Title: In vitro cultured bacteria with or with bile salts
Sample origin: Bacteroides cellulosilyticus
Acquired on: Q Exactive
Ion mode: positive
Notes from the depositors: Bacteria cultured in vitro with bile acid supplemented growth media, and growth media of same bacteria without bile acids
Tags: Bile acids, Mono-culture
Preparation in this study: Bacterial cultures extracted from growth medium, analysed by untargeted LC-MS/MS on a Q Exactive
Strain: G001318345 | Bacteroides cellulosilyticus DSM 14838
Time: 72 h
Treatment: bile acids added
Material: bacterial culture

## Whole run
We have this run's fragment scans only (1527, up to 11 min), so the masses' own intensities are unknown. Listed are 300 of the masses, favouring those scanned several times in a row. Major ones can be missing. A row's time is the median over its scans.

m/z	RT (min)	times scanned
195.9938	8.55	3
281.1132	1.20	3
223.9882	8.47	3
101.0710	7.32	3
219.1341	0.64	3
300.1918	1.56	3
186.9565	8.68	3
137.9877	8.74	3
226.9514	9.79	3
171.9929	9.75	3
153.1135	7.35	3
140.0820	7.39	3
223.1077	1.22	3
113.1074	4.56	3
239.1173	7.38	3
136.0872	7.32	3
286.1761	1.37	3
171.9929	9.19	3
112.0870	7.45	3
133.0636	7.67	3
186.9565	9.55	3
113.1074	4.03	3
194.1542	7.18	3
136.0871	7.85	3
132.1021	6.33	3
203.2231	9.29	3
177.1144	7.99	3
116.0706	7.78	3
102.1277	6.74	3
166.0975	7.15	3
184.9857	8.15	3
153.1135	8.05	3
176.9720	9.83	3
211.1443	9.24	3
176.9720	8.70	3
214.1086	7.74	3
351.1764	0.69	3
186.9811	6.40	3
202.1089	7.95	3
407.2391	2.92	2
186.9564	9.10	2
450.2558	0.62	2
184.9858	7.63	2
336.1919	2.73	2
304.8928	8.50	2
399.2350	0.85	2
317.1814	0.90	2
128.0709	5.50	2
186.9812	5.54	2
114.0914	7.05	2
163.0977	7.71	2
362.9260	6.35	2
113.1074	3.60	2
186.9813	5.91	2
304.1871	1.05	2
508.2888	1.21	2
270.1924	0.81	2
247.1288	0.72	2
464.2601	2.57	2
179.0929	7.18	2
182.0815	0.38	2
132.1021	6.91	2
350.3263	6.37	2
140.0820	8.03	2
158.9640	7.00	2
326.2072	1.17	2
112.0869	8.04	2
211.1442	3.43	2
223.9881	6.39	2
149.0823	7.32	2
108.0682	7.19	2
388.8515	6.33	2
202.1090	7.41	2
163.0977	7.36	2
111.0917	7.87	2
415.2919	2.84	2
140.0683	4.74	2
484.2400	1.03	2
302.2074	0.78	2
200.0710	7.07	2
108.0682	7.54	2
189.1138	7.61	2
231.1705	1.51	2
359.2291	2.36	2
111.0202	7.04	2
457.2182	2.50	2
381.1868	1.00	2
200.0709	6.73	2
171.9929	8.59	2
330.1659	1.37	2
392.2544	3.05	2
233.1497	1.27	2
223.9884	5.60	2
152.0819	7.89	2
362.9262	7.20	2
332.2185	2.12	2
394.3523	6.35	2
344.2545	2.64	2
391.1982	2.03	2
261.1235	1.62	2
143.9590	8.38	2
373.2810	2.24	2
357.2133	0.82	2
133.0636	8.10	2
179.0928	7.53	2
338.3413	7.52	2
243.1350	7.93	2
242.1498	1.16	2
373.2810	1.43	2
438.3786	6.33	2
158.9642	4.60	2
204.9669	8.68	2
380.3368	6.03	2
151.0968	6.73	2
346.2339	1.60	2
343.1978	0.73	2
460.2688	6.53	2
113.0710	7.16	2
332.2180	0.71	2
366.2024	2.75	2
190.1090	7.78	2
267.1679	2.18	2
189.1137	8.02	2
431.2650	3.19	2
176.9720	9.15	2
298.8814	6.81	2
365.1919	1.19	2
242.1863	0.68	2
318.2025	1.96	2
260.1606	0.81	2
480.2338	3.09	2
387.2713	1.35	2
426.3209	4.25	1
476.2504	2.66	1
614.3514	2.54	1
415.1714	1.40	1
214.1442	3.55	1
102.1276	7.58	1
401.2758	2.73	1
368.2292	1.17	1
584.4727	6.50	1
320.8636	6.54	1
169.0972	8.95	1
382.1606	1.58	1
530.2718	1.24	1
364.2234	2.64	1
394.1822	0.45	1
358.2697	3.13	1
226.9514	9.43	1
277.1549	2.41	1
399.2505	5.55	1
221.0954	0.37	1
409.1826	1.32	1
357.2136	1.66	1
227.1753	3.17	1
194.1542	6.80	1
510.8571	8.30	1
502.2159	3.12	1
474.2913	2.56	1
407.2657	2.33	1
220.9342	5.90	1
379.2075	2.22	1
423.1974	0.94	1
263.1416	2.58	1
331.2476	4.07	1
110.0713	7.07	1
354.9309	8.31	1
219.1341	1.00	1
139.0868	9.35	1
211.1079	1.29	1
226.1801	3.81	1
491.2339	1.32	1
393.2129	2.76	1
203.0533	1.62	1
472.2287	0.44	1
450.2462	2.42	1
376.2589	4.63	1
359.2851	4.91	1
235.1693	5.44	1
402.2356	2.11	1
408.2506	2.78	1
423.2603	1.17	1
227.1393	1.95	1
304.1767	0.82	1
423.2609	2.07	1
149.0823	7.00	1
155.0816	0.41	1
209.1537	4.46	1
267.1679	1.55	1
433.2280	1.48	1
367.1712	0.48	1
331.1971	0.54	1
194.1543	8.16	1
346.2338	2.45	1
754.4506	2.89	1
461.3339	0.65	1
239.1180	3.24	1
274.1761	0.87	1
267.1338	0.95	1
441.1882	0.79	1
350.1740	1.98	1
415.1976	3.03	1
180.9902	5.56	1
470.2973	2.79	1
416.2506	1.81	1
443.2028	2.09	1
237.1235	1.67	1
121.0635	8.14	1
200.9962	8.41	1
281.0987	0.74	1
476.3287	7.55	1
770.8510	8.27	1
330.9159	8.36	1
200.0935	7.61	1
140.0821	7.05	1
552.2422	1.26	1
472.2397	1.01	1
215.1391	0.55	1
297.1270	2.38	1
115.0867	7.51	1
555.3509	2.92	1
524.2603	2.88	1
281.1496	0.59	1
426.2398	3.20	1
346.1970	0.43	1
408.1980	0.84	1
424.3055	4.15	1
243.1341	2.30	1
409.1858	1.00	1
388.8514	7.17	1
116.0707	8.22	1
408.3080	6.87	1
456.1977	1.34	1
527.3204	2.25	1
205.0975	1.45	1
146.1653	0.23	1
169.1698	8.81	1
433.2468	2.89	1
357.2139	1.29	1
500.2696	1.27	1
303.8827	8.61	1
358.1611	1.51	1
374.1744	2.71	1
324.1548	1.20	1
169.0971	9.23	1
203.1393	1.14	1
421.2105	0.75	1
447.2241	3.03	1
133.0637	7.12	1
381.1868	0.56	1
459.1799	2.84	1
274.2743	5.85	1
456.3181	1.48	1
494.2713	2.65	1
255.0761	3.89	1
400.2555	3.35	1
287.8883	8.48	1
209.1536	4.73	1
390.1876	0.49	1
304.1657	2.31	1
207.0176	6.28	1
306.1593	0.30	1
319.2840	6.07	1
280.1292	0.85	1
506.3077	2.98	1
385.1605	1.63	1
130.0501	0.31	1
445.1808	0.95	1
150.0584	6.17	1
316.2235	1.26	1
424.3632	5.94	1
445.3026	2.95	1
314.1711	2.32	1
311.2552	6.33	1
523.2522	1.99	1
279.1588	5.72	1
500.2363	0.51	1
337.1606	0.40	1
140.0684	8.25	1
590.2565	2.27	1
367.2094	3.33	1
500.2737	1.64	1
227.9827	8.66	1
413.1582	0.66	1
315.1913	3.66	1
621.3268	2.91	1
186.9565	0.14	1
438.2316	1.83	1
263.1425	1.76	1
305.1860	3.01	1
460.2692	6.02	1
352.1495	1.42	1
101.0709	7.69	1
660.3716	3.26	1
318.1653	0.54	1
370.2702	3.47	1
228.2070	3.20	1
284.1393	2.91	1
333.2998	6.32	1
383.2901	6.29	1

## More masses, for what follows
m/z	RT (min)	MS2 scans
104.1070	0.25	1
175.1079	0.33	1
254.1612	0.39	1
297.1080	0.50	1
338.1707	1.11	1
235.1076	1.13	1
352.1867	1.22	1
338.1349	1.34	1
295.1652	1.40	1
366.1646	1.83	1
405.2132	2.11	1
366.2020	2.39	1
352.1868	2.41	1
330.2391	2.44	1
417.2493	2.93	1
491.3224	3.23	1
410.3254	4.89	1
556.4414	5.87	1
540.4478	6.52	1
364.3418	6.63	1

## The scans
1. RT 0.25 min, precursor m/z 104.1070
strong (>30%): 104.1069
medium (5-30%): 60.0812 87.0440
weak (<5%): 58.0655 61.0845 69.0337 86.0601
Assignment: Best structure, with high confidence: Choline, C[N+](C)(C)CCO (C5H14NO, [M]+). Estimated probability 0.95.
Chance of each structure for C5H14NO [M]+:
  Choline, C[N+](C)(C)CCO, p=95%
  none of these, p=5%
Peak assignments:
  58.0655 C3H8N+ dimethyliminium
  60.0812 C3H10N+ protonated trimethylamine
  104.1069 C5H14NO+ (precursor)

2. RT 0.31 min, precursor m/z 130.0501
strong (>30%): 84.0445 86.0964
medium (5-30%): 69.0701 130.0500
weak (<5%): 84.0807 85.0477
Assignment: Likely Pyroglutamic acid, O=C1CCC(C(=O)O)N1 (C5H7NO3, [M+H]+). Estimated probability 0.77. Class: Carboxylic acids and derivatives.
Chance of each structure for C5H7NO3 [M+H]+:
  Pyroglutamic acid, O=C1CCC(C(=O)O)N1, p=77%
  4-hydroxy-2,3-dihydro-1H-pyrrole-2-carboxylic acid, O=C(O)C1CC(O)=CN1, p=3%
  none of these, p=20%
Peak assignments:
  84.0445 C4H6NO+ (loss of CH2O2)
  130.0500 C5H8NO3+ (precursor)

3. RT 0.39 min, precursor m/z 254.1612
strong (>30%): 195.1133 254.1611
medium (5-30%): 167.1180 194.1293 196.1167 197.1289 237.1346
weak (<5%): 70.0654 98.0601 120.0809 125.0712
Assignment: Tentatively Verpacamide A, NC(N)=NCCCC1NC(=O)C2CCCN2C1=O or a related isomer (C11H19N5O2, [M+H]+). Estimated probability 0.59. Class: Carboxylic acids and derivatives.
Peak assignments:
  167.1180 C9H15N2O+ (loss of C2H5N3O)
  194.1293 C10H16N3O+ (loss of CH4N2O)
  195.1133 C10H15N2O2+ (loss of CH5N3)
  197.1289 C10H17N2O2+ (loss of CH3N3)
  237.1346 C11H17N4O2+ (loss of NH3)
  254.1611 C11H20N5O2+ (precursor)

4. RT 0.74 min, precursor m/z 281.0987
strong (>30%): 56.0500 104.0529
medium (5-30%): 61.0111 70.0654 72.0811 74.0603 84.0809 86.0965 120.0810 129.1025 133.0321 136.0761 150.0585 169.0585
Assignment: Likely H-met-met-oh, CSCCC(N)C(=O)NC(CCSC)C(=O)O or a close isomer (C10H20N2O3S2, [M+H]+). Estimated probability 0.76. Class: Carboxylic acids and derivatives.
Peak assignments:
  56.0500 C3H6N+
  61.0111 C2H5S+
  70.0654 C4H8N+
  72.0811 C4H10N+
  74.0603 C3H8NO+
  84.0809 C5H10N+
  86.0965 C5H12N+
  104.0529 C4H10NS+
  120.0810 C8H10N+
  129.1025 C6H13N2O+
  133.0321 C5H9O2S+
  136.0761 C8H10NO+
  150.0585 C5H12NO2S+

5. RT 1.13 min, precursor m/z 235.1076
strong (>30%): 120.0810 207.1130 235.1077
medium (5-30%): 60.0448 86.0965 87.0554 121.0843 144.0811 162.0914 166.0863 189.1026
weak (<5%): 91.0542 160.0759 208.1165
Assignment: Tentatively CYCLO(-PHE-SER), O=C1NC(Cc2ccccc2)C(=O)NC1CO or a related isomer (C12H14N2O3, [M+H]+). Estimated probability 0.61.
Peak assignments:
  60.0448 C2H6NO+
  87.0554 C3H7N2O+
  91.0542 C7H7+
  120.0810 C8H10N+
  144.0811 C10H10N+ (loss of C2H5NO3)
  160.0759 C10H10NO+ (loss of C2H5NO2)
  162.0914 C10H12NO+ (loss of C2H3NO2)
  166.0863 C9H12NO2+ (loss of C3H3NO)
  189.1026 C11H13N2O+ (loss of CH2O2)
  207.1130 C11H15N2O2+ (loss of CO)
  235.1077 C12H15N2O3+ (precursor)

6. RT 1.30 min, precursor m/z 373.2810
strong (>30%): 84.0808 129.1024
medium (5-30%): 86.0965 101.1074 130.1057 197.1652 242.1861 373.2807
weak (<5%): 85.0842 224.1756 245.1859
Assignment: Tentatively Leu-Lys-Leu, CC(C)CC(N)C(=O)NC(CCCCN)C(=O)NC(CC(C)C)C(=O)O or a related isomer (C18H36N4O4, [M+H]+). Estimated probability 0.52. Class: Polypeptides.
Peak assignments:
  84.0808 C5H10N+
  86.0965 C5H12N+
  101.1074 C5H13N2+
  129.1024 C6H13N2O+
  197.1652 C11H21N2O+
  242.1861 C12H24N3O2+
  373.2807 C18H37N4O4+ (precursor)

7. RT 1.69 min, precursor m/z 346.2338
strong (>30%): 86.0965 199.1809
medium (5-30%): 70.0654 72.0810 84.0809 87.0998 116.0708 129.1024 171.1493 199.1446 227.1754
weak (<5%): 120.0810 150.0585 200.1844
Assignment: Tentatively Leu-Leu-Thr, CC(C)CC(N)C(=O)NC(CC(C)C)C(=O)NC(C(=O)O)C(C)O or a related isomer (C16H31N3O5, [M+H]+). Estimated probability 0.51.
Peak assignments:
  70.0654 C4H8N+
  72.0810 C4H10N+
  84.0809 C5H10N+
  86.0965 C5H12N+
  116.0708 C5H10NO2+
  129.1024 C6H13N2O+
  171.1493 C9H19N2O+
  199.1446 C10H19N2O2+
  199.1809 C11H23N2O+
  227.1754 C12H23N2O2+

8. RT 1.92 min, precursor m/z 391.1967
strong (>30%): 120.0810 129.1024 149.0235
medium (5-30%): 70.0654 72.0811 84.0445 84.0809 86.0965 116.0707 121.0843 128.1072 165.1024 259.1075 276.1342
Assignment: Tentatively Phe-Gln-Pro, NC(=O)CCC(NC(=O)C(N)Cc1ccccc1)C(=O)N1CCCC1C(=O)O or a related isomer (C19H26N4O5, [M+H]+). Estimated probability 0.68.
Peak assignments:
  70.0654 C4H8N+
  72.0811 C4H10N+
  84.0445 C4H6NO+
  84.0809 C5H10N+
  86.0965 C5H12N+
  116.0707 C5H10NO2+
  120.0810 C8H10N+
  128.1072 C7H14NO+
  129.1024 C6H13N2O+
  149.0235 C8H5O3+
  165.1024 C9H13N2O+
  259.1075 C14H15N2O3+
  276.1342 C14H18N3O3+

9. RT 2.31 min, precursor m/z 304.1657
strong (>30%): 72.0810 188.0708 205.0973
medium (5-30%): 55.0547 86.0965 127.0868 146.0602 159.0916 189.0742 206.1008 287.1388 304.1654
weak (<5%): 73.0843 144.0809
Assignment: C16H21N3O3, seen as [M+H]+. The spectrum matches Val-trp, CC(C)C(N)C(=O)NC(Cc1c[nH]c2ccccc12)C(=O)O (MSI level 2).
Peak assignments:
  55.0547 C4H7+
  72.0810 C4H10N+ valine immonium
  86.0965 C5H12N+
  127.0868 C6H11N2O+
  144.0809 C10H10N+
  146.0602 C9H8NO+
  159.0916 C10H11N2+ tryptophan immonium
  188.0708 C11H10NO2+ (*C(Cc1c[nH]c2ccccc12)C(=O)O)
  205.0973 C11H13N2O2+ (*NC(Cc1c[nH]c2ccccc12)C(=O)O)
  287.1388 C16H19N2O3+ (loss of NH3)
  304.1654 C16H22N3O3+ (precursor)

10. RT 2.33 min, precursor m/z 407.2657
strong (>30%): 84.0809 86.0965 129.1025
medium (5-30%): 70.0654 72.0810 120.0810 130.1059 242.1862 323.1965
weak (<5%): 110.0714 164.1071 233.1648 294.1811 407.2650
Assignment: Tentatively Ile-Lys-Phe, CCC(C)C(N)C(=O)NC(CCCCN)C(=O)NC(Cc1ccccc1)C(=O)O or a related isomer (C21H34N4O4, [M+H]+). Estimated probability 0.59. Class: Polypeptides.
Peak assignments:
  70.0654 C4H8N+
  72.0810 C4H10N+
  84.0809 C5H10N+
  86.0965 C5H12N+
  120.0810 C8H10N+
  129.1025 C6H13N2O+
  242.1862 C12H24N3O2+
  294.1811 C15H24N3O3+
  323.1965 C17H27N2O4+ (loss of C4H8N2)
  407.2650 C21H35N4O4+ (precursor)

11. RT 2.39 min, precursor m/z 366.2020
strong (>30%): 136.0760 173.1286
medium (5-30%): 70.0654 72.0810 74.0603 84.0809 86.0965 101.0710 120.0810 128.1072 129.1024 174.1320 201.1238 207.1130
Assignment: Tentatively Thr-Val-Phe, CC(C)C(NC(=O)C(N)C(C)O)C(=O)NC(Cc1ccccc1)C(=O)O or a related isomer (C18H27N3O5, [M+H]+). Estimated probability 0.60. Class: Polypeptides.
Peak assignments:
  70.0654 C4H8N+
  72.0810 C4H10N+
  74.0603 C3H8NO+
  84.0809 C5H10N+
  86.0965 C5H12N+
  101.0710 C4H9N2O+
  120.0810 C8H10N+
  128.1072 C7H14NO+
  129.1024 C6H13N2O+
  136.0760 C8H10NO+
  173.1286 C8H17N2O2+
  201.1238 C9H17N2O3+
  207.1130 C11H15N2O2+

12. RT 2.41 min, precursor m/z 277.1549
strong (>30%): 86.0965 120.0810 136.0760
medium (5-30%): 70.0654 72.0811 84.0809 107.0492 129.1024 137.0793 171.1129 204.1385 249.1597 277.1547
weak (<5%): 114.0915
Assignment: Likely Cyclo(Tyr-Leu), CC(C)CC1NC(=O)C(Cc2ccc(O)cc2)NC1=O or a close isomer (C15H20N2O3, [M+H]+). Estimated probability 0.79. Class: Carboxylic acids and derivatives.
Chance of each structure for C15H20N2O3 [M+H]+:
  Cyclo(Tyr-Leu), CC(C)CC1NC(=O)C(Cc2ccc(O)cc2)NC1=O, p=43%
  CCC(C)C1NC(=O)C(Cc2ccc(O)cc2)NC1=O, p=7%
  none of these, p=50%
Peak assignments:
  70.0654 C4H8N+
  72.0811 C4H10N+
  84.0809 C5H10N+
  86.0965 C5H12N+
  107.0492 C7H7O+
  114.0915 C6H12NO+
  120.0810 C8H10N+
  129.1024 C6H13N2O+
  136.0760 C8H10NO+
  171.1129 C8H15N2O2+
  204.1385 C13H18NO+ (loss of C2H3NO2)
  249.1597 C14H21N2O2+ (loss of CO)
  277.1547 C15H21N2O3+ (precursor)

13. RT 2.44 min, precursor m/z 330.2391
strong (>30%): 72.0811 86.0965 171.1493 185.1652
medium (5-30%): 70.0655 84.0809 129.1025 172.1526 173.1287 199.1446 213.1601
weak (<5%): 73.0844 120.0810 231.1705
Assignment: Tentatively Val-Val-Ile, CCC(C)C(NC(=O)C(NC(=O)C(N)C(C)C)C(C)C)C(=O)O or a related isomer (C16H31N3O4, [M+H]+). Estimated probability 0.52.
Chance of each structure for C16H31N3O4 [M+H]+:
  Val-Val-Ile, CCC(C)C(NC(=O)C(NC(=O)C(N)C(C)C)C(C)C)C(=O)O, p=21%
  Val-Ile-Val, CCC(C)C(NC(=O)C(N)C(C)C)C(=O)NC(C(=O)O)C(C)C, p=13%
  none of these, p=66%
Peak assignments:
  70.0655 C4H8N+
  72.0811 C4H10N+
  84.0809 C5H10N+
  86.0965 C5H12N+
  120.0810 C8H10N+
  129.1025 C6H13N2O+
  171.1493 C9H19N2O+
  173.1287 C8H17N2O2+
  185.1652 C10H21N2O+
  199.1446 C10H19N2O2+
  213.1601 C11H21N2O2+
  231.1705 C11H23N2O3+ (loss of C5H9NO)

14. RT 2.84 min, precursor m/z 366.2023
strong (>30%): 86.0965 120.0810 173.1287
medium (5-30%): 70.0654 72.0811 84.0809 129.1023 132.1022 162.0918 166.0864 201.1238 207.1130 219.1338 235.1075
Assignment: Tentatively Leu-Ser-Phe, CC(C)CC(N)C(=O)NC(CO)C(=O)NC(Cc1ccccc1)C(=O)O or a related isomer (C18H27N3O5, [M+H]+). Estimated probability 0.52.
Peak assignments:
  70.0654 C4H8N+
  72.0811 C4H10N+
  84.0809 C5H10N+
  86.0965 C5H12N+
  120.0810 C8H10N+
  129.1023 C6H13N2O+
  132.1022 C6H14NO2+
  162.0918 C10H12NO+
  166.0864 C9H12NO2+
  173.1287 C8H17N2O2+
  201.1238 C9H17N2O3+
  207.1130 C11H15N2O2+
  219.1338 C9H19N2O4+
  235.1075 C12H15N2O3+

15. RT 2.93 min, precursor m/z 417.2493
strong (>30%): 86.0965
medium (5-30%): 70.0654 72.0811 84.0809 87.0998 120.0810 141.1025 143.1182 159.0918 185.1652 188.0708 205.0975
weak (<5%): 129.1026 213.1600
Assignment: Tentatively CCC(C)C(N)C(=O)NC(C(=O)NC(Cc1c[nH]c2ccccc12)C(=O)O)C(C)C or a related isomer (C22H32N4O4, [M+H]+). Estimated probability 0.53.
Chance of each structure for C22H32N4O4 [M+H]+:
  CCC(C)C(N)C(=O)NC(C(=O)NC(Cc1c[nH]c2ccccc12)C(=O)O)C(C)C, p=15%
  CCC(C)C(NC(=O)C(N)C(C)C)C(=O)NC(Cc1c[nH]c2ccccc12)C(=O)O, p=8%
  CC(C)CC(N)C(=O)NC(C(=O)NC(Cc1c[nH]c2ccccc12)C(=O)O)C(C)C, p=8%
  none of these, p=69%
Peak assignments:
  70.0654 C4H8N+
  72.0811 C4H10N+
  84.0809 C5H10N+
  86.0965 C5H12N+
  120.0810 C8H10N+
  129.1026 C6H13N2O+
  141.1025 C7H13N2O+
  143.1182 C7H15N2O+
  159.0918 C10H11N2+
  185.1652 C10H21N2O+
  188.0708 C11H10NO2+
  205.0975 C11H13N2O2+
  213.1600 C11H21N2O2+

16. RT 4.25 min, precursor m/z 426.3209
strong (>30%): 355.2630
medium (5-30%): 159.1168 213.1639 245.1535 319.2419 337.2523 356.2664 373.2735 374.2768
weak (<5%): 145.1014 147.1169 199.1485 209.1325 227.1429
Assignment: cholic acid, C24H40O5, [M+NH4]+, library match (level 2). SMILES CC12C(O)CC3C(C(O)CC4CC(O)CCC43C)C1CCC2C(C)CCC(=O)O.
Peak assignments:
  145.1014 C11H13+
  147.1169 C11H15+
  159.1168 C12H15+
  199.1485 C15H19+
  209.1325 C16H17+
  213.1639 C16H21+
  227.1429 C16H19O+
  337.2523 C24H33O+
  355.2630 C24H35O2+
  373.2735 C24H37O3+ (loss of 2 H2O + NH3)

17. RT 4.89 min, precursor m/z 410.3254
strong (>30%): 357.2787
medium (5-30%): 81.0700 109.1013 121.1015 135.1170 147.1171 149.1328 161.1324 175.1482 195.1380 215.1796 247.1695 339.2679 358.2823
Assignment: Level 2: Deoxycholic acid | C24H40O4 | [M+NH4]+ | CC(CCC(=O)O)C1CCC2C3CCC4CC(O)CCC4(C)C3CC(O)C12C The spectrum does not separate it from ChenoDeoxyCholic acid (CC(CCC(=O)O)C1CCC2C3C(O)CC4CC(O)CCC4(C)C3CCC12C).
Peak assignments:
  81.0700 C6H9+
  109.1013 C8H13+
  121.1015 C9H13+
  135.1170 C10H15+
  147.1171 C11H15+
  149.1328 C11H17+
  161.1324 C12H17+
  175.1482 C13H19+
  195.1380 C12H19O2+
  215.1796 C16H23+
  339.2679 C24H35O+
  357.2787 C24H37O2+ (loss of 2 H2O + NH3)

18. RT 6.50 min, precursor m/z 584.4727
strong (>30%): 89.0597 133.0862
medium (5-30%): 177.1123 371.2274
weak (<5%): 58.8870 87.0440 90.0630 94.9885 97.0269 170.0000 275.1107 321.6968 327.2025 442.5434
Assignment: Tentatively CCCCCCCCCCCCCCOCCOCCOCCOCCOCCOCCOCCOCCO or a related isomer (C30H62O9, [M+NH4]+). Estimated probability 0.59.
Peak assignments:
  89.0597 C4H9O2+
  133.0862 C6H13O3+
  177.1123 C8H17O4+
  327.2025 C14H31O8+
  371.2274 C16H35O9+

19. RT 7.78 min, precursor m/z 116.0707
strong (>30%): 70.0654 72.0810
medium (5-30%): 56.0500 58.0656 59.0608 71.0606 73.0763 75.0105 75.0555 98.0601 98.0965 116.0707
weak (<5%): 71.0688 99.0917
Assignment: Likely Proline, O=C(O)C1CCCN1 (C5H9NO2, [M+H]+). Estimated probability 0.71.
Chance of each structure for C5H9NO2 [M+H]+:
  Proline, O=C(O)C1CCCN1, p=71%
  2-(prop-1-enylamino)acetic acid, CC=CNCC(=O)O, p=5%
  none of these, p=24%
Peak assignments:
  56.0500 C3H6N+ (loss of C2H4O2)
  58.0656 C3H8N+ (loss of C2H2O2)
  70.0654 C4H8N+ pyrrolinium (proline/pyrrolidine immonium)
  72.0810 C4H10N+ (loss of CO2)
  98.0601 C5H8NO+ (loss of H2O)
  116.0707 C5H10NO2+ (precursor)

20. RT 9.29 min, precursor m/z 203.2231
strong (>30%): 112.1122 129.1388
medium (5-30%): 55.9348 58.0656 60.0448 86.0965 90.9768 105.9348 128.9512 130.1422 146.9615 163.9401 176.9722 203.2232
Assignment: Likely Spermine, NCCCNCCCCNCCCN (C10H26N4, [M+H]+). Much of the strong signal is not assigned to this ion.

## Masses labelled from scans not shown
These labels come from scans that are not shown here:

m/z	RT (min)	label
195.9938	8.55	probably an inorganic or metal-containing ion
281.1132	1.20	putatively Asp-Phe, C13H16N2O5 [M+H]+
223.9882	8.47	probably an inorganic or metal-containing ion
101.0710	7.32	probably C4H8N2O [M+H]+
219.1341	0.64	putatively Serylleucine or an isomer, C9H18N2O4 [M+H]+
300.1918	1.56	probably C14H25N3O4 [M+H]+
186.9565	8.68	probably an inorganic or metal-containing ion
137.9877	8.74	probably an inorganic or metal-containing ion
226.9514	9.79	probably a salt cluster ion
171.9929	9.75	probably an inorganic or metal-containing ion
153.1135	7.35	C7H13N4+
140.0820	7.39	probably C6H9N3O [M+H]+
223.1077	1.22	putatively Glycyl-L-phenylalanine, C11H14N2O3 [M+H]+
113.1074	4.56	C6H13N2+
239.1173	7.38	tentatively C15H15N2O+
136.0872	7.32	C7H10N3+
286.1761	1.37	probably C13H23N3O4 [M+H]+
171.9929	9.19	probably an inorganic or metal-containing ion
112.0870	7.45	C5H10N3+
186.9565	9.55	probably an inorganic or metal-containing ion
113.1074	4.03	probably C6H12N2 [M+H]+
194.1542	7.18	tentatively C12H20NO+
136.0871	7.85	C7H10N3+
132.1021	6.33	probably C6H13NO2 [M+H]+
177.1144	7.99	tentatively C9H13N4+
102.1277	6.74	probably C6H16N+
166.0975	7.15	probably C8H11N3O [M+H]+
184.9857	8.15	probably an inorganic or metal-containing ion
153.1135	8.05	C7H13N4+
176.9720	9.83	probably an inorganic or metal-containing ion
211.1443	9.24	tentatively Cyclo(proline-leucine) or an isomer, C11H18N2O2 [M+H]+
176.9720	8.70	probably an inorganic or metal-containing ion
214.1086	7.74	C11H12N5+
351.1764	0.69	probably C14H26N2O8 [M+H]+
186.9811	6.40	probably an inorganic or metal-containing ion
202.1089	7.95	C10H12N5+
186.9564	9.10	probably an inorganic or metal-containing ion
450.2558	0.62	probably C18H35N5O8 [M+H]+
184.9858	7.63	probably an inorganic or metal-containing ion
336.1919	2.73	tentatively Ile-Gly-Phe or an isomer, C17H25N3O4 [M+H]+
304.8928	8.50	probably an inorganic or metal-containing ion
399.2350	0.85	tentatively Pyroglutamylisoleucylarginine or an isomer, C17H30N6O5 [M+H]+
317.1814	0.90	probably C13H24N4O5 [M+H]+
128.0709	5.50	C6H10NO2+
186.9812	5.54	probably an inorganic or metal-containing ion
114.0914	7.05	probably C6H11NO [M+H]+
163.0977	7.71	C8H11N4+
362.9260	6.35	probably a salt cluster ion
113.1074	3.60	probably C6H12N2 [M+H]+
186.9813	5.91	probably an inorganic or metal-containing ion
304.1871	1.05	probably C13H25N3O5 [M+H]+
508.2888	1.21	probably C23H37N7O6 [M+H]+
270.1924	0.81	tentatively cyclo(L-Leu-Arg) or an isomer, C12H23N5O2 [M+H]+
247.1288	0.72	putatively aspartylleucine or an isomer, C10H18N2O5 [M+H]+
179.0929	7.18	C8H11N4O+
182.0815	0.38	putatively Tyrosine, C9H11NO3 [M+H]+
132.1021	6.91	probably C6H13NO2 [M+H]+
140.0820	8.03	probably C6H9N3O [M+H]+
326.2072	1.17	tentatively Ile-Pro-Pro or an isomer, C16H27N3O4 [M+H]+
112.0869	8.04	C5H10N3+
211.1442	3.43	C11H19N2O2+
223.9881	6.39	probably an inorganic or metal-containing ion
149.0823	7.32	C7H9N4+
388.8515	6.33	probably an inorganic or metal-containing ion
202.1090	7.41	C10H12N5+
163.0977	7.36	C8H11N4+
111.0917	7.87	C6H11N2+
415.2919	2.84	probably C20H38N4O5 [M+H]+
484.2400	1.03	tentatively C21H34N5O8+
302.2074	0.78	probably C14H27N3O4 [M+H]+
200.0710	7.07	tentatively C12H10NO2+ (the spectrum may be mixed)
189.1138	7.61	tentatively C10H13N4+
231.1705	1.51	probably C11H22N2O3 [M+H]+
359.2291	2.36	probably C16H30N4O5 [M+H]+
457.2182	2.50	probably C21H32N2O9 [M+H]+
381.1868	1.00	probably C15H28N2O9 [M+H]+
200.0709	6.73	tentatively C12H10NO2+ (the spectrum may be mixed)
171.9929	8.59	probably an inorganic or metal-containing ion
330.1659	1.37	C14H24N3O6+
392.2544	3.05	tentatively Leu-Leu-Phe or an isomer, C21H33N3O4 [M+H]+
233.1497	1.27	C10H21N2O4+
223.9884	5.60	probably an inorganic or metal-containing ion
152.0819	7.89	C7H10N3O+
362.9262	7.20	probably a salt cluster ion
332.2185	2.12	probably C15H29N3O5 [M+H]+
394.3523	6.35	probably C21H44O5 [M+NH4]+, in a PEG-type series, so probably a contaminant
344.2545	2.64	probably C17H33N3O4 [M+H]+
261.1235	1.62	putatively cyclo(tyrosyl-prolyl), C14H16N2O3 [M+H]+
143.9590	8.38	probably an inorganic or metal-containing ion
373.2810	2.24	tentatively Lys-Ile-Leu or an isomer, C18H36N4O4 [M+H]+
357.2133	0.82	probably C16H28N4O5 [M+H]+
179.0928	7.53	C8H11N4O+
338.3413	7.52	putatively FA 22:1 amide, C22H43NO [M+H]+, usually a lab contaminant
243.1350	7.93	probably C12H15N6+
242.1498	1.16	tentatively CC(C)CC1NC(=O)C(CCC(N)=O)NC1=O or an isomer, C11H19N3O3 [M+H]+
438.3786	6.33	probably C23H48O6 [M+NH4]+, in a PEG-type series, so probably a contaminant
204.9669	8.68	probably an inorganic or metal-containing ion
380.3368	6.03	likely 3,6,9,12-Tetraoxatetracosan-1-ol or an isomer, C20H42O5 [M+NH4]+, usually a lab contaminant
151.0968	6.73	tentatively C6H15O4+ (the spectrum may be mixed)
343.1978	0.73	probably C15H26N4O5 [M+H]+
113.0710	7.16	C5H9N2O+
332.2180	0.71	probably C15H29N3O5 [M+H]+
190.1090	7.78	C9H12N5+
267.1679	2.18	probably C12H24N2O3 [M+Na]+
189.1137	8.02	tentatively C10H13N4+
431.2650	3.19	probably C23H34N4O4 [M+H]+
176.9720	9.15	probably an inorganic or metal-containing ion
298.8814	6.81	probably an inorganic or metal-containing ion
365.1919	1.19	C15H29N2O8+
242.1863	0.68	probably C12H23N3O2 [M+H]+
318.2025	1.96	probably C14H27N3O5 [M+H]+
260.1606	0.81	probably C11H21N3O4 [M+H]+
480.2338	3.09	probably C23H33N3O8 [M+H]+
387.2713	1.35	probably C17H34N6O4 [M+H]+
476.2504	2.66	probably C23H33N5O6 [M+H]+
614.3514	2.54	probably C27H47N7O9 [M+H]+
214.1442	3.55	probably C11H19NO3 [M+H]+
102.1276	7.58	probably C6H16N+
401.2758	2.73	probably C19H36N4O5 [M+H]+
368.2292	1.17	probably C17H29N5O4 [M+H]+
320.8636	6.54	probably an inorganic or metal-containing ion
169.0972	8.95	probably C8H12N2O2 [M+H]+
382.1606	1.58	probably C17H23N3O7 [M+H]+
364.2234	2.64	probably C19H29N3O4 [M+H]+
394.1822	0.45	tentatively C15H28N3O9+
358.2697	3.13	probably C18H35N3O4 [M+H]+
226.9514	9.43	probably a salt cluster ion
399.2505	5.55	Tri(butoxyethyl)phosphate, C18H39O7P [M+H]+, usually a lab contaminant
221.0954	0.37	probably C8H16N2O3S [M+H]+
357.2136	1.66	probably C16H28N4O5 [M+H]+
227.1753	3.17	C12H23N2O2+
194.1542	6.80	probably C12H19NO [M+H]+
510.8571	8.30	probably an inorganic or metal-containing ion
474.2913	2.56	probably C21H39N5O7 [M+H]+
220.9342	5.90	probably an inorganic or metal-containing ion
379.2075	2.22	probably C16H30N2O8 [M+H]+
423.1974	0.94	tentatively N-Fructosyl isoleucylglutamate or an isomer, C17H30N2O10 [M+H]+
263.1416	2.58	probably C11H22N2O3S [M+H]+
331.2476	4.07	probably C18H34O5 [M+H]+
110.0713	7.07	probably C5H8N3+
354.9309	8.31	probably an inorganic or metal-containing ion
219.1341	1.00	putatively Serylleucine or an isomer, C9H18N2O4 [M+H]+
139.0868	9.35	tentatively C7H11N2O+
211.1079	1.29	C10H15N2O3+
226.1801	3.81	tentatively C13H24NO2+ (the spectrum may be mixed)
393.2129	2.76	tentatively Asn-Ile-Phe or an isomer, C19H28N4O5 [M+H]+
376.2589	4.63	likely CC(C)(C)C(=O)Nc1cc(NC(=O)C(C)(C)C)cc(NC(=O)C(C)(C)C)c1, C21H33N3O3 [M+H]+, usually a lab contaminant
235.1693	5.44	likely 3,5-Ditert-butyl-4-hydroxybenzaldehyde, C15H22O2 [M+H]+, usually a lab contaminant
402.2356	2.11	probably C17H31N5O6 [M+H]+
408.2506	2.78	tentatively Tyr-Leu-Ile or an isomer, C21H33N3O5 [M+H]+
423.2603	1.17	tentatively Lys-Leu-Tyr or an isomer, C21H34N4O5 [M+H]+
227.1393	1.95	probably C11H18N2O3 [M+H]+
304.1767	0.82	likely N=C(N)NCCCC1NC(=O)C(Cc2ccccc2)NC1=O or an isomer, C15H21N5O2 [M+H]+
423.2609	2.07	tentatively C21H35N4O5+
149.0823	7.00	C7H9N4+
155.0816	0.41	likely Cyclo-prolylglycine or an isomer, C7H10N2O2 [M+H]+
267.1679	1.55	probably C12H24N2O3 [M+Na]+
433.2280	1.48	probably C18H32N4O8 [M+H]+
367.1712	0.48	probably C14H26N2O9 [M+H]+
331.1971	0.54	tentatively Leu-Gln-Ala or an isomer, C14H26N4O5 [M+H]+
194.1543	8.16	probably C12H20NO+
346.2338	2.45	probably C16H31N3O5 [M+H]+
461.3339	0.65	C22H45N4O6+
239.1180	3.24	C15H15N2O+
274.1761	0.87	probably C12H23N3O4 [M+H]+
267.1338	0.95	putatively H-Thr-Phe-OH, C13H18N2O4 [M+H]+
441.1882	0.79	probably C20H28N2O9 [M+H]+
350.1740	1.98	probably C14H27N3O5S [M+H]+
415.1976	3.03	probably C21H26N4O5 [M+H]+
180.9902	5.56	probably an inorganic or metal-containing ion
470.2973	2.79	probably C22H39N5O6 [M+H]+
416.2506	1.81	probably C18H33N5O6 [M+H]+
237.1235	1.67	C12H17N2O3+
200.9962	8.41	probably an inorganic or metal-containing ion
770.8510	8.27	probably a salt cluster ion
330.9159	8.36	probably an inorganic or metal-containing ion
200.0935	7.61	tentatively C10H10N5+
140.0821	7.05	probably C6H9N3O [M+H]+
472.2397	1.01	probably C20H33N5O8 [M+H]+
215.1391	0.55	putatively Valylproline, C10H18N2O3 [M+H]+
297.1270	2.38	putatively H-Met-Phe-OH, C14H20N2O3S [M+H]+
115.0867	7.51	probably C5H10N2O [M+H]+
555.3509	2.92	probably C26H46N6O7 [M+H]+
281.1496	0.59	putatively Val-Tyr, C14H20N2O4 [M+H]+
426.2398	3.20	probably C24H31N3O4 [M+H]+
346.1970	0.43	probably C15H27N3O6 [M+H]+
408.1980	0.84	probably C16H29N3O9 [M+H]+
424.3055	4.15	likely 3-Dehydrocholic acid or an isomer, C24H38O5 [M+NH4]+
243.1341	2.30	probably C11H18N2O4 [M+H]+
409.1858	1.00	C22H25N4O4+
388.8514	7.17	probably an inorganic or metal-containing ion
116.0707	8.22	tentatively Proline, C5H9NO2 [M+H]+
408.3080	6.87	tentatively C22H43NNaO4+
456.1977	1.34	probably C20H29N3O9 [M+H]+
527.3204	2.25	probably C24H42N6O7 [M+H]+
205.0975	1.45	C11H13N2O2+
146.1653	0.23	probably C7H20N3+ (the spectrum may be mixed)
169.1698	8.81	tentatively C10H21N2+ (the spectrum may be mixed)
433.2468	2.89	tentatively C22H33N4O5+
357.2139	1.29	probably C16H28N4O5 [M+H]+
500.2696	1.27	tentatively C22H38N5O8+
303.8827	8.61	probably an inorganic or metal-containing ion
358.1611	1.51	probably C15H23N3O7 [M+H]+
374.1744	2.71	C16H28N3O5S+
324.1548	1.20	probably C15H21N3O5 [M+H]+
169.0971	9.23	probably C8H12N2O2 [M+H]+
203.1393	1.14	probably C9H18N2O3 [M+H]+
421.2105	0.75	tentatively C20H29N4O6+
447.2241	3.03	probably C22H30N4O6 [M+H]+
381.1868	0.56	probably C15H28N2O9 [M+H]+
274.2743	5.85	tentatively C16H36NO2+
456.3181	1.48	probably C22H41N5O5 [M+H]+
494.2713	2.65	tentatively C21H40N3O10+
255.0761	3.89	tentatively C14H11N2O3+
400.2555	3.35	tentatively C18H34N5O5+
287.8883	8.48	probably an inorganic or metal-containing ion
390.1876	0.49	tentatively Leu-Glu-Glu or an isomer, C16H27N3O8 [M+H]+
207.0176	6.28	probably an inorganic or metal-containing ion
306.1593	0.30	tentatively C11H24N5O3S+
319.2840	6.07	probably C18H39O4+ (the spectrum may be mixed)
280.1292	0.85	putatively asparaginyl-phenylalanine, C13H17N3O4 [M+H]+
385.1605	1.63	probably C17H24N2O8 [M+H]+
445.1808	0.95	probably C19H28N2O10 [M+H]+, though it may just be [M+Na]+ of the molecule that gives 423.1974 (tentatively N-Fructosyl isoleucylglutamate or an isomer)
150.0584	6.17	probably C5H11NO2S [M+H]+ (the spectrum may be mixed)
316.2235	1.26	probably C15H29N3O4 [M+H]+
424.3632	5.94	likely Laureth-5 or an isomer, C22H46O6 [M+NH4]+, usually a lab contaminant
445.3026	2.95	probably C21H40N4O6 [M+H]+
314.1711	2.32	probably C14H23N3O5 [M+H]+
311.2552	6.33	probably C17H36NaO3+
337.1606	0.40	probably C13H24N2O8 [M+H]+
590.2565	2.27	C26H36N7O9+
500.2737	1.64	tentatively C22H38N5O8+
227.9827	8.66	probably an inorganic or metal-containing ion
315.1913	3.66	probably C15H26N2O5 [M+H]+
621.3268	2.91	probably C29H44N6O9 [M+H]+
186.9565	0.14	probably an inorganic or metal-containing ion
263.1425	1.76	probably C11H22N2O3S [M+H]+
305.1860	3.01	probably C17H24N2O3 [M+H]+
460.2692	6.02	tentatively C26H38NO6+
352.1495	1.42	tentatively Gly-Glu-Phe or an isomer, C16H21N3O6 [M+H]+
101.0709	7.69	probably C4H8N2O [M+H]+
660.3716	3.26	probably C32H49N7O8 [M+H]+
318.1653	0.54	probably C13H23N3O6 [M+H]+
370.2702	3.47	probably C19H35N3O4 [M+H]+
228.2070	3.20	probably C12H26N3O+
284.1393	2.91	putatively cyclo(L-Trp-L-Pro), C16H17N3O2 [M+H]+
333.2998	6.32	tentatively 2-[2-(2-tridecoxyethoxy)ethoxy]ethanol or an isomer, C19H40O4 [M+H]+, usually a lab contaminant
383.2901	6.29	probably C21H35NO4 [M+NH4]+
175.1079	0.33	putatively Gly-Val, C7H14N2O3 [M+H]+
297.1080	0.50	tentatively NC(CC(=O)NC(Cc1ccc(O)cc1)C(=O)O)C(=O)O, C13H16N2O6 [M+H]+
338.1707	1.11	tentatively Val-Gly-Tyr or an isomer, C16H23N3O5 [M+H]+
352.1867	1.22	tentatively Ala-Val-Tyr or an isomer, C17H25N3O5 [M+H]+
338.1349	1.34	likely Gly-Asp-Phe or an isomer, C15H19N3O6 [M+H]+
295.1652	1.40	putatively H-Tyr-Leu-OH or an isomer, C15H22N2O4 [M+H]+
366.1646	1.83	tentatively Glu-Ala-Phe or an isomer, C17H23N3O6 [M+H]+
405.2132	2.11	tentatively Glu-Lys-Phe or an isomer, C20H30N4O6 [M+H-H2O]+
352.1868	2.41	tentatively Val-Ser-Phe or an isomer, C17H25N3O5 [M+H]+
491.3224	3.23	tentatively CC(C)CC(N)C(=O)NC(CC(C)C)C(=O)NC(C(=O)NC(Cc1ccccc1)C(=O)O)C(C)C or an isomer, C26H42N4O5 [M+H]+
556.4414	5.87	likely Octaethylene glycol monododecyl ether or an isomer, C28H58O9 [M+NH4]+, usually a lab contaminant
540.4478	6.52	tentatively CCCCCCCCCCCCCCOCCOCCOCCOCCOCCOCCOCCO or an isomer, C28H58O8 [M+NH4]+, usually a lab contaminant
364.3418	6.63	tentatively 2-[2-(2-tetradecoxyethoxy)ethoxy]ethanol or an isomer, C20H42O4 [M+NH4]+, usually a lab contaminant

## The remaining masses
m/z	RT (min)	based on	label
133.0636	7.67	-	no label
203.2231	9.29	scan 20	likely Spermine, C10H26N4 [M+H]+ (the spectrum may be mixed)
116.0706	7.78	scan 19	likely Proline, C5H9NO2 [M+H]+
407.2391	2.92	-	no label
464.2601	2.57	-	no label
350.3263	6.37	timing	probably [M+NH4]+ of the molecule that gives 333.2998 (tentatively 2-[2-(2-tridecoxyethoxy)ethoxy]ethanol or an isomer), usually a lab contaminant
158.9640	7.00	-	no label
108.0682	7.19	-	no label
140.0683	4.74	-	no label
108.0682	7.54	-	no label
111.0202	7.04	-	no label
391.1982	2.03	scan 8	tentatively Phe-Gln-Pro or an isomer, C19H26N4O5 [M+H]+
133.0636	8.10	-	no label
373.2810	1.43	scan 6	tentatively Leu-Lys-Leu or an isomer, C18H36N4O4 [M+H]+
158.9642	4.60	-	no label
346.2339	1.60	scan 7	tentatively Leu-Leu-Thr or an isomer, C16H31N3O5 [M+H]+
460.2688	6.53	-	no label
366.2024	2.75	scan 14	tentatively Leu-Ser-Phe or an isomer, C18H27N3O5 [M+H]+
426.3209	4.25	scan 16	putatively cholic acid, C24H40O5 [M+NH4]+
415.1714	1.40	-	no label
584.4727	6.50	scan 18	tentatively CCCCCCCCCCCCCCOCCOCCOCCOCCOCCOCCOCCOCCO or an isomer, C30H62O9 [M+NH4]+, usually a lab contaminant
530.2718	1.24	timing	probably [M+Na]+ of the molecule that gives 508.2888 (C23H37N7O6)
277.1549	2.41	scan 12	likely Cyclo(Tyr-Leu) or an isomer, C15H20N2O3 [M+H]+
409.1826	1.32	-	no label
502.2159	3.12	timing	probably [M+Na]+ of the molecule that gives 480.2338 (C23H33N3O8)
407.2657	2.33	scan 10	tentatively Ile-Lys-Phe or an isomer, C21H34N4O4 [M+H]+
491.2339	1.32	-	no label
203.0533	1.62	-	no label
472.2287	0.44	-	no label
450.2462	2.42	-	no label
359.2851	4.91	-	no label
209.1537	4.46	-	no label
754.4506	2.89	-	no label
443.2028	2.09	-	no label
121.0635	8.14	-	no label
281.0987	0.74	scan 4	likely H-met-met-oh or an isomer, C10H20N2O3S2 [M+H]+
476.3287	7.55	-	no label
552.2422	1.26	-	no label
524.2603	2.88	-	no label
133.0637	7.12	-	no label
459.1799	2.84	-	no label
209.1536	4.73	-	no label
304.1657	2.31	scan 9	putatively Val-trp, C16H21N3O3 [M+H]+
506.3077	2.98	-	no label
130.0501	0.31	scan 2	likely Pyroglutamic acid, C5H7NO3 [M+H]+
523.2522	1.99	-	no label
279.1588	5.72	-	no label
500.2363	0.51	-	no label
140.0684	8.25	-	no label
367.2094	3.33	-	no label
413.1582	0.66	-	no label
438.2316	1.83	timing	probably [M+Na]+ of the molecule that gives 416.2506 (C18H33N5O6)
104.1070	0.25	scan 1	Choline, C5H14NO [M]+
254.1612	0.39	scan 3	tentatively Verpacamide A or an isomer, C11H19N5O2 [M+H]+
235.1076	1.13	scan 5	tentatively CYCLO(-PHE-SER) or an isomer, C12H14N2O3 [M+H]+
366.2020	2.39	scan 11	tentatively Thr-Val-Phe or an isomer, C18H27N3O5 [M+H]+
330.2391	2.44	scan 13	tentatively Val-Val-Ile or an isomer, C16H31N3O4 [M+H]+
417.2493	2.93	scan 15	tentatively CCC(C)C(N)C(=O)NC(C(=O)NC(Cc1c[nH]c2ccccc12)C(=O)O)C(C)C or an isomer, C22H32N4O4 [M+H]+
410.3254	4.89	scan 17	putatively Deoxycholic acid or an isomer, C24H40O4 [M+NH4]+

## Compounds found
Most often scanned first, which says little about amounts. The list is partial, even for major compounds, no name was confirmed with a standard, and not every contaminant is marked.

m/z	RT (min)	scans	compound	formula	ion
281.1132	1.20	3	putatively Asp-Phe	C13H16N2O5	[M+H]+
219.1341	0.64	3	putatively Serylleucine or an isomer	C9H18N2O4	[M+H]+
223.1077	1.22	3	putatively Glycyl-L-phenylalanine	C11H14N2O3	[M+H]+
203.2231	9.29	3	likely Spermine (the spectrum may be mixed)	C10H26N4	[M+H]+
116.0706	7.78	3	likely Proline	C5H9NO2	[M+H]+
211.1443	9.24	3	tentatively Cyclo(proline-leucine) or an isomer	C11H18N2O2	[M+H]+
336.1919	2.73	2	tentatively Ile-Gly-Phe or an isomer	C17H25N3O4	[M+H]+
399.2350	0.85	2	tentatively Pyroglutamylisoleucylarginine or an isomer	C17H30N6O5	[M+H]+
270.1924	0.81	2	tentatively cyclo(L-Leu-Arg) or an isomer	C12H23N5O2	[M+H]+
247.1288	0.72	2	putatively aspartylleucine or an isomer	C10H18N2O5	[M+H]+
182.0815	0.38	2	putatively Tyrosine	C9H11NO3	[M+H]+
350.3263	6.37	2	tentatively 2-[2-(2-tridecoxyethoxy)ethoxy]ethanol or an isomer, usually a lab contaminant	C19H40O4	probably [M+NH4]+
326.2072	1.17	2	tentatively Ile-Pro-Pro or an isomer	C16H27N3O4	[M+H]+
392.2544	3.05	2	tentatively Leu-Leu-Phe or an isomer	C21H33N3O4	[M+H]+
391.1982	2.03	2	tentatively Phe-Gln-Pro or an isomer	C19H26N4O5	[M+H]+
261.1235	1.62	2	putatively cyclo(tyrosyl-prolyl)	C14H16N2O3	[M+H]+
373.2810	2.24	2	tentatively Lys-Ile-Leu or an isomer	C18H36N4O4	[M+H]+
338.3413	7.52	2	putatively FA 22:1 amide, usually a lab contaminant	C22H43NO	[M+H]+
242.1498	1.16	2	tentatively CC(C)CC1NC(=O)C(CCC(N)=O)NC1=O or an isomer	C11H19N3O3	[M+H]+
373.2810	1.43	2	tentatively Leu-Lys-Leu or an isomer	C18H36N4O4	[M+H]+
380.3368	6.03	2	likely 3,6,9,12-Tetraoxatetracosan-1-ol or an isomer, usually a lab contaminant	C20H42O5	[M+NH4]+
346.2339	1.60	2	tentatively Leu-Leu-Thr or an isomer	C16H31N3O5	[M+H]+
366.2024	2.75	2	tentatively Leu-Ser-Phe or an isomer	C18H27N3O5	[M+H]+
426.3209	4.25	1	putatively cholic acid	C24H40O5	[M+NH4]+
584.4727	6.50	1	tentatively CCCCCCCCCCCCCCOCCOCCOCCOCCOCCOCCOCCOCCO or an isomer, usually a lab contaminant	C30H62O9	[M+NH4]+
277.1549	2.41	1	likely Cyclo(Tyr-Leu) or an isomer	C15H20N2O3	[M+H]+
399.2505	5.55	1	Tri(butoxyethyl)phosphate, usually a lab contaminant	C18H39O7P	[M+H]+
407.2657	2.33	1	tentatively Ile-Lys-Phe or an isomer	C21H34N4O4	[M+H]+
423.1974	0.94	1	tentatively N-Fructosyl isoleucylglutamate or an isomer	C17H30N2O10	[M+H]+
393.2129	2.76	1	tentatively Asn-Ile-Phe or an isomer	C19H28N4O5	[M+H]+
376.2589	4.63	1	likely CC(C)(C)C(=O)Nc1cc(NC(=O)C(C)(C)C)cc(NC(=O)C(C)(C)C)c1, usually a lab contaminant	C21H33N3O3	[M+H]+
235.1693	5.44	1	likely 3,5-Ditert-butyl-4-hydroxybenzaldehyde, usually a lab contaminant	C15H22O2	[M+H]+
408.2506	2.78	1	tentatively Tyr-Leu-Ile or an isomer	C21H33N3O5	[M+H]+
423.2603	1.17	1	tentatively Lys-Leu-Tyr or an isomer	C21H34N4O5	[M+H]+
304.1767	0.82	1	likely N=C(N)NCCCC1NC(=O)C(Cc2ccccc2)NC1=O or an isomer	C15H21N5O2	[M+H]+
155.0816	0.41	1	likely Cyclo-prolylglycine or an isomer	C7H10N2O2	[M+H]+
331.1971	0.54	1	tentatively Leu-Gln-Ala or an isomer	C14H26N4O5	[M+H]+
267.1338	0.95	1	putatively H-Thr-Phe-OH	C13H18N2O4	[M+H]+
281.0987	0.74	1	likely H-met-met-oh or an isomer	C10H20N2O3S2	[M+H]+
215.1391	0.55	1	putatively Valylproline	C10H18N2O3	[M+H]+
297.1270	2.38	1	putatively H-Met-Phe-OH	C14H20N2O3S	[M+H]+
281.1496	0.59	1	putatively Val-Tyr	C14H20N2O4	[M+H]+
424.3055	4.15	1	likely 3-Dehydrocholic acid or an isomer	C24H38O5	[M+NH4]+
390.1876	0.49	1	tentatively Leu-Glu-Glu or an isomer	C16H27N3O8	[M+H]+
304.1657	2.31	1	putatively Val-trp	C16H21N3O3	[M+H]+
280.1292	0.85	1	putatively asparaginyl-phenylalanine	C13H17N3O4	[M+H]+
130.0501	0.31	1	likely Pyroglutamic acid	C5H7NO3	[M+H]+
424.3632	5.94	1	likely Laureth-5 or an isomer, usually a lab contaminant	C22H46O6	[M+NH4]+
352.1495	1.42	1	tentatively Gly-Glu-Phe or an isomer	C16H21N3O6	[M+H]+
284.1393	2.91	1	putatively cyclo(L-Trp-L-Pro)	C16H17N3O2	[M+H]+
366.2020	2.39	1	tentatively Thr-Val-Phe or an isomer	C18H27N3O5	[M+H]+
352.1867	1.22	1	tentatively Ala-Val-Tyr or an isomer	C17H25N3O5	[M+H]+
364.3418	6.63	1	tentatively 2-[2-(2-tetradecoxyethoxy)ethoxy]ethanol or an isomer, usually a lab contaminant	C20H42O4	[M+NH4]+
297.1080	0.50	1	tentatively NC(CC(=O)NC(Cc1ccc(O)cc1)C(=O)O)C(=O)O	C13H16N2O6	[M+H]+
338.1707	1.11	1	tentatively Val-Gly-Tyr or an isomer	C16H23N3O5	[M+H]+
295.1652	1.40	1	putatively H-Tyr-Leu-OH or an isomer	C15H22N2O4	[M+H]+
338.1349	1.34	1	likely Gly-Asp-Phe or an isomer	C15H19N3O6	[M+H]+
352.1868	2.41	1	tentatively Val-Ser-Phe or an isomer	C17H25N3O5	[M+H]+
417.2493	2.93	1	tentatively CCC(C)C(N)C(=O)NC(C(=O)NC(Cc1c[nH]c2ccccc12)C(=O)O)C(C)C or an isomer	C22H32N4O4	[M+H]+
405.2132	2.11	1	tentatively Glu-Lys-Phe or an isomer	C20H30N4O6	[M+H-H2O]+
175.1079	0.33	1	putatively Gly-Val	C7H14N2O3	[M+H]+
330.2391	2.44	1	tentatively Val-Val-Ile or an isomer	C16H31N3O4	[M+H]+
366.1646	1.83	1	tentatively Glu-Ala-Phe or an isomer	C17H23N3O6	[M+H]+
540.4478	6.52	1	tentatively CCCCCCCCCCCCCCOCCOCCOCCOCCOCCOCCOCCO or an isomer, usually a lab contaminant	C28H58O8	[M+NH4]+
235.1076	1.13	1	tentatively CYCLO(-PHE-SER) or an isomer	C12H14N2O3	[M+H]+
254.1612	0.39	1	tentatively Verpacamide A or an isomer	C11H19N5O2	[M+H]+
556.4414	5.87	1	likely Octaethylene glycol monododecyl ether or an isomer, usually a lab contaminant	C28H58O9	[M+NH4]+
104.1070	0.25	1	Choline	C5H14NO	[M]+
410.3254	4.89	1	putatively Deoxycholic acid or an isomer	C24H40O4	[M+NH4]+
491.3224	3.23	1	tentatively CC(C)CC(N)C(=O)NC(CC(C)C)C(=O)NC(C(=O)NC(Cc1ccccc1)C(=O)O)C(C)C or an isomer	C26H42N4O5	[M+H]+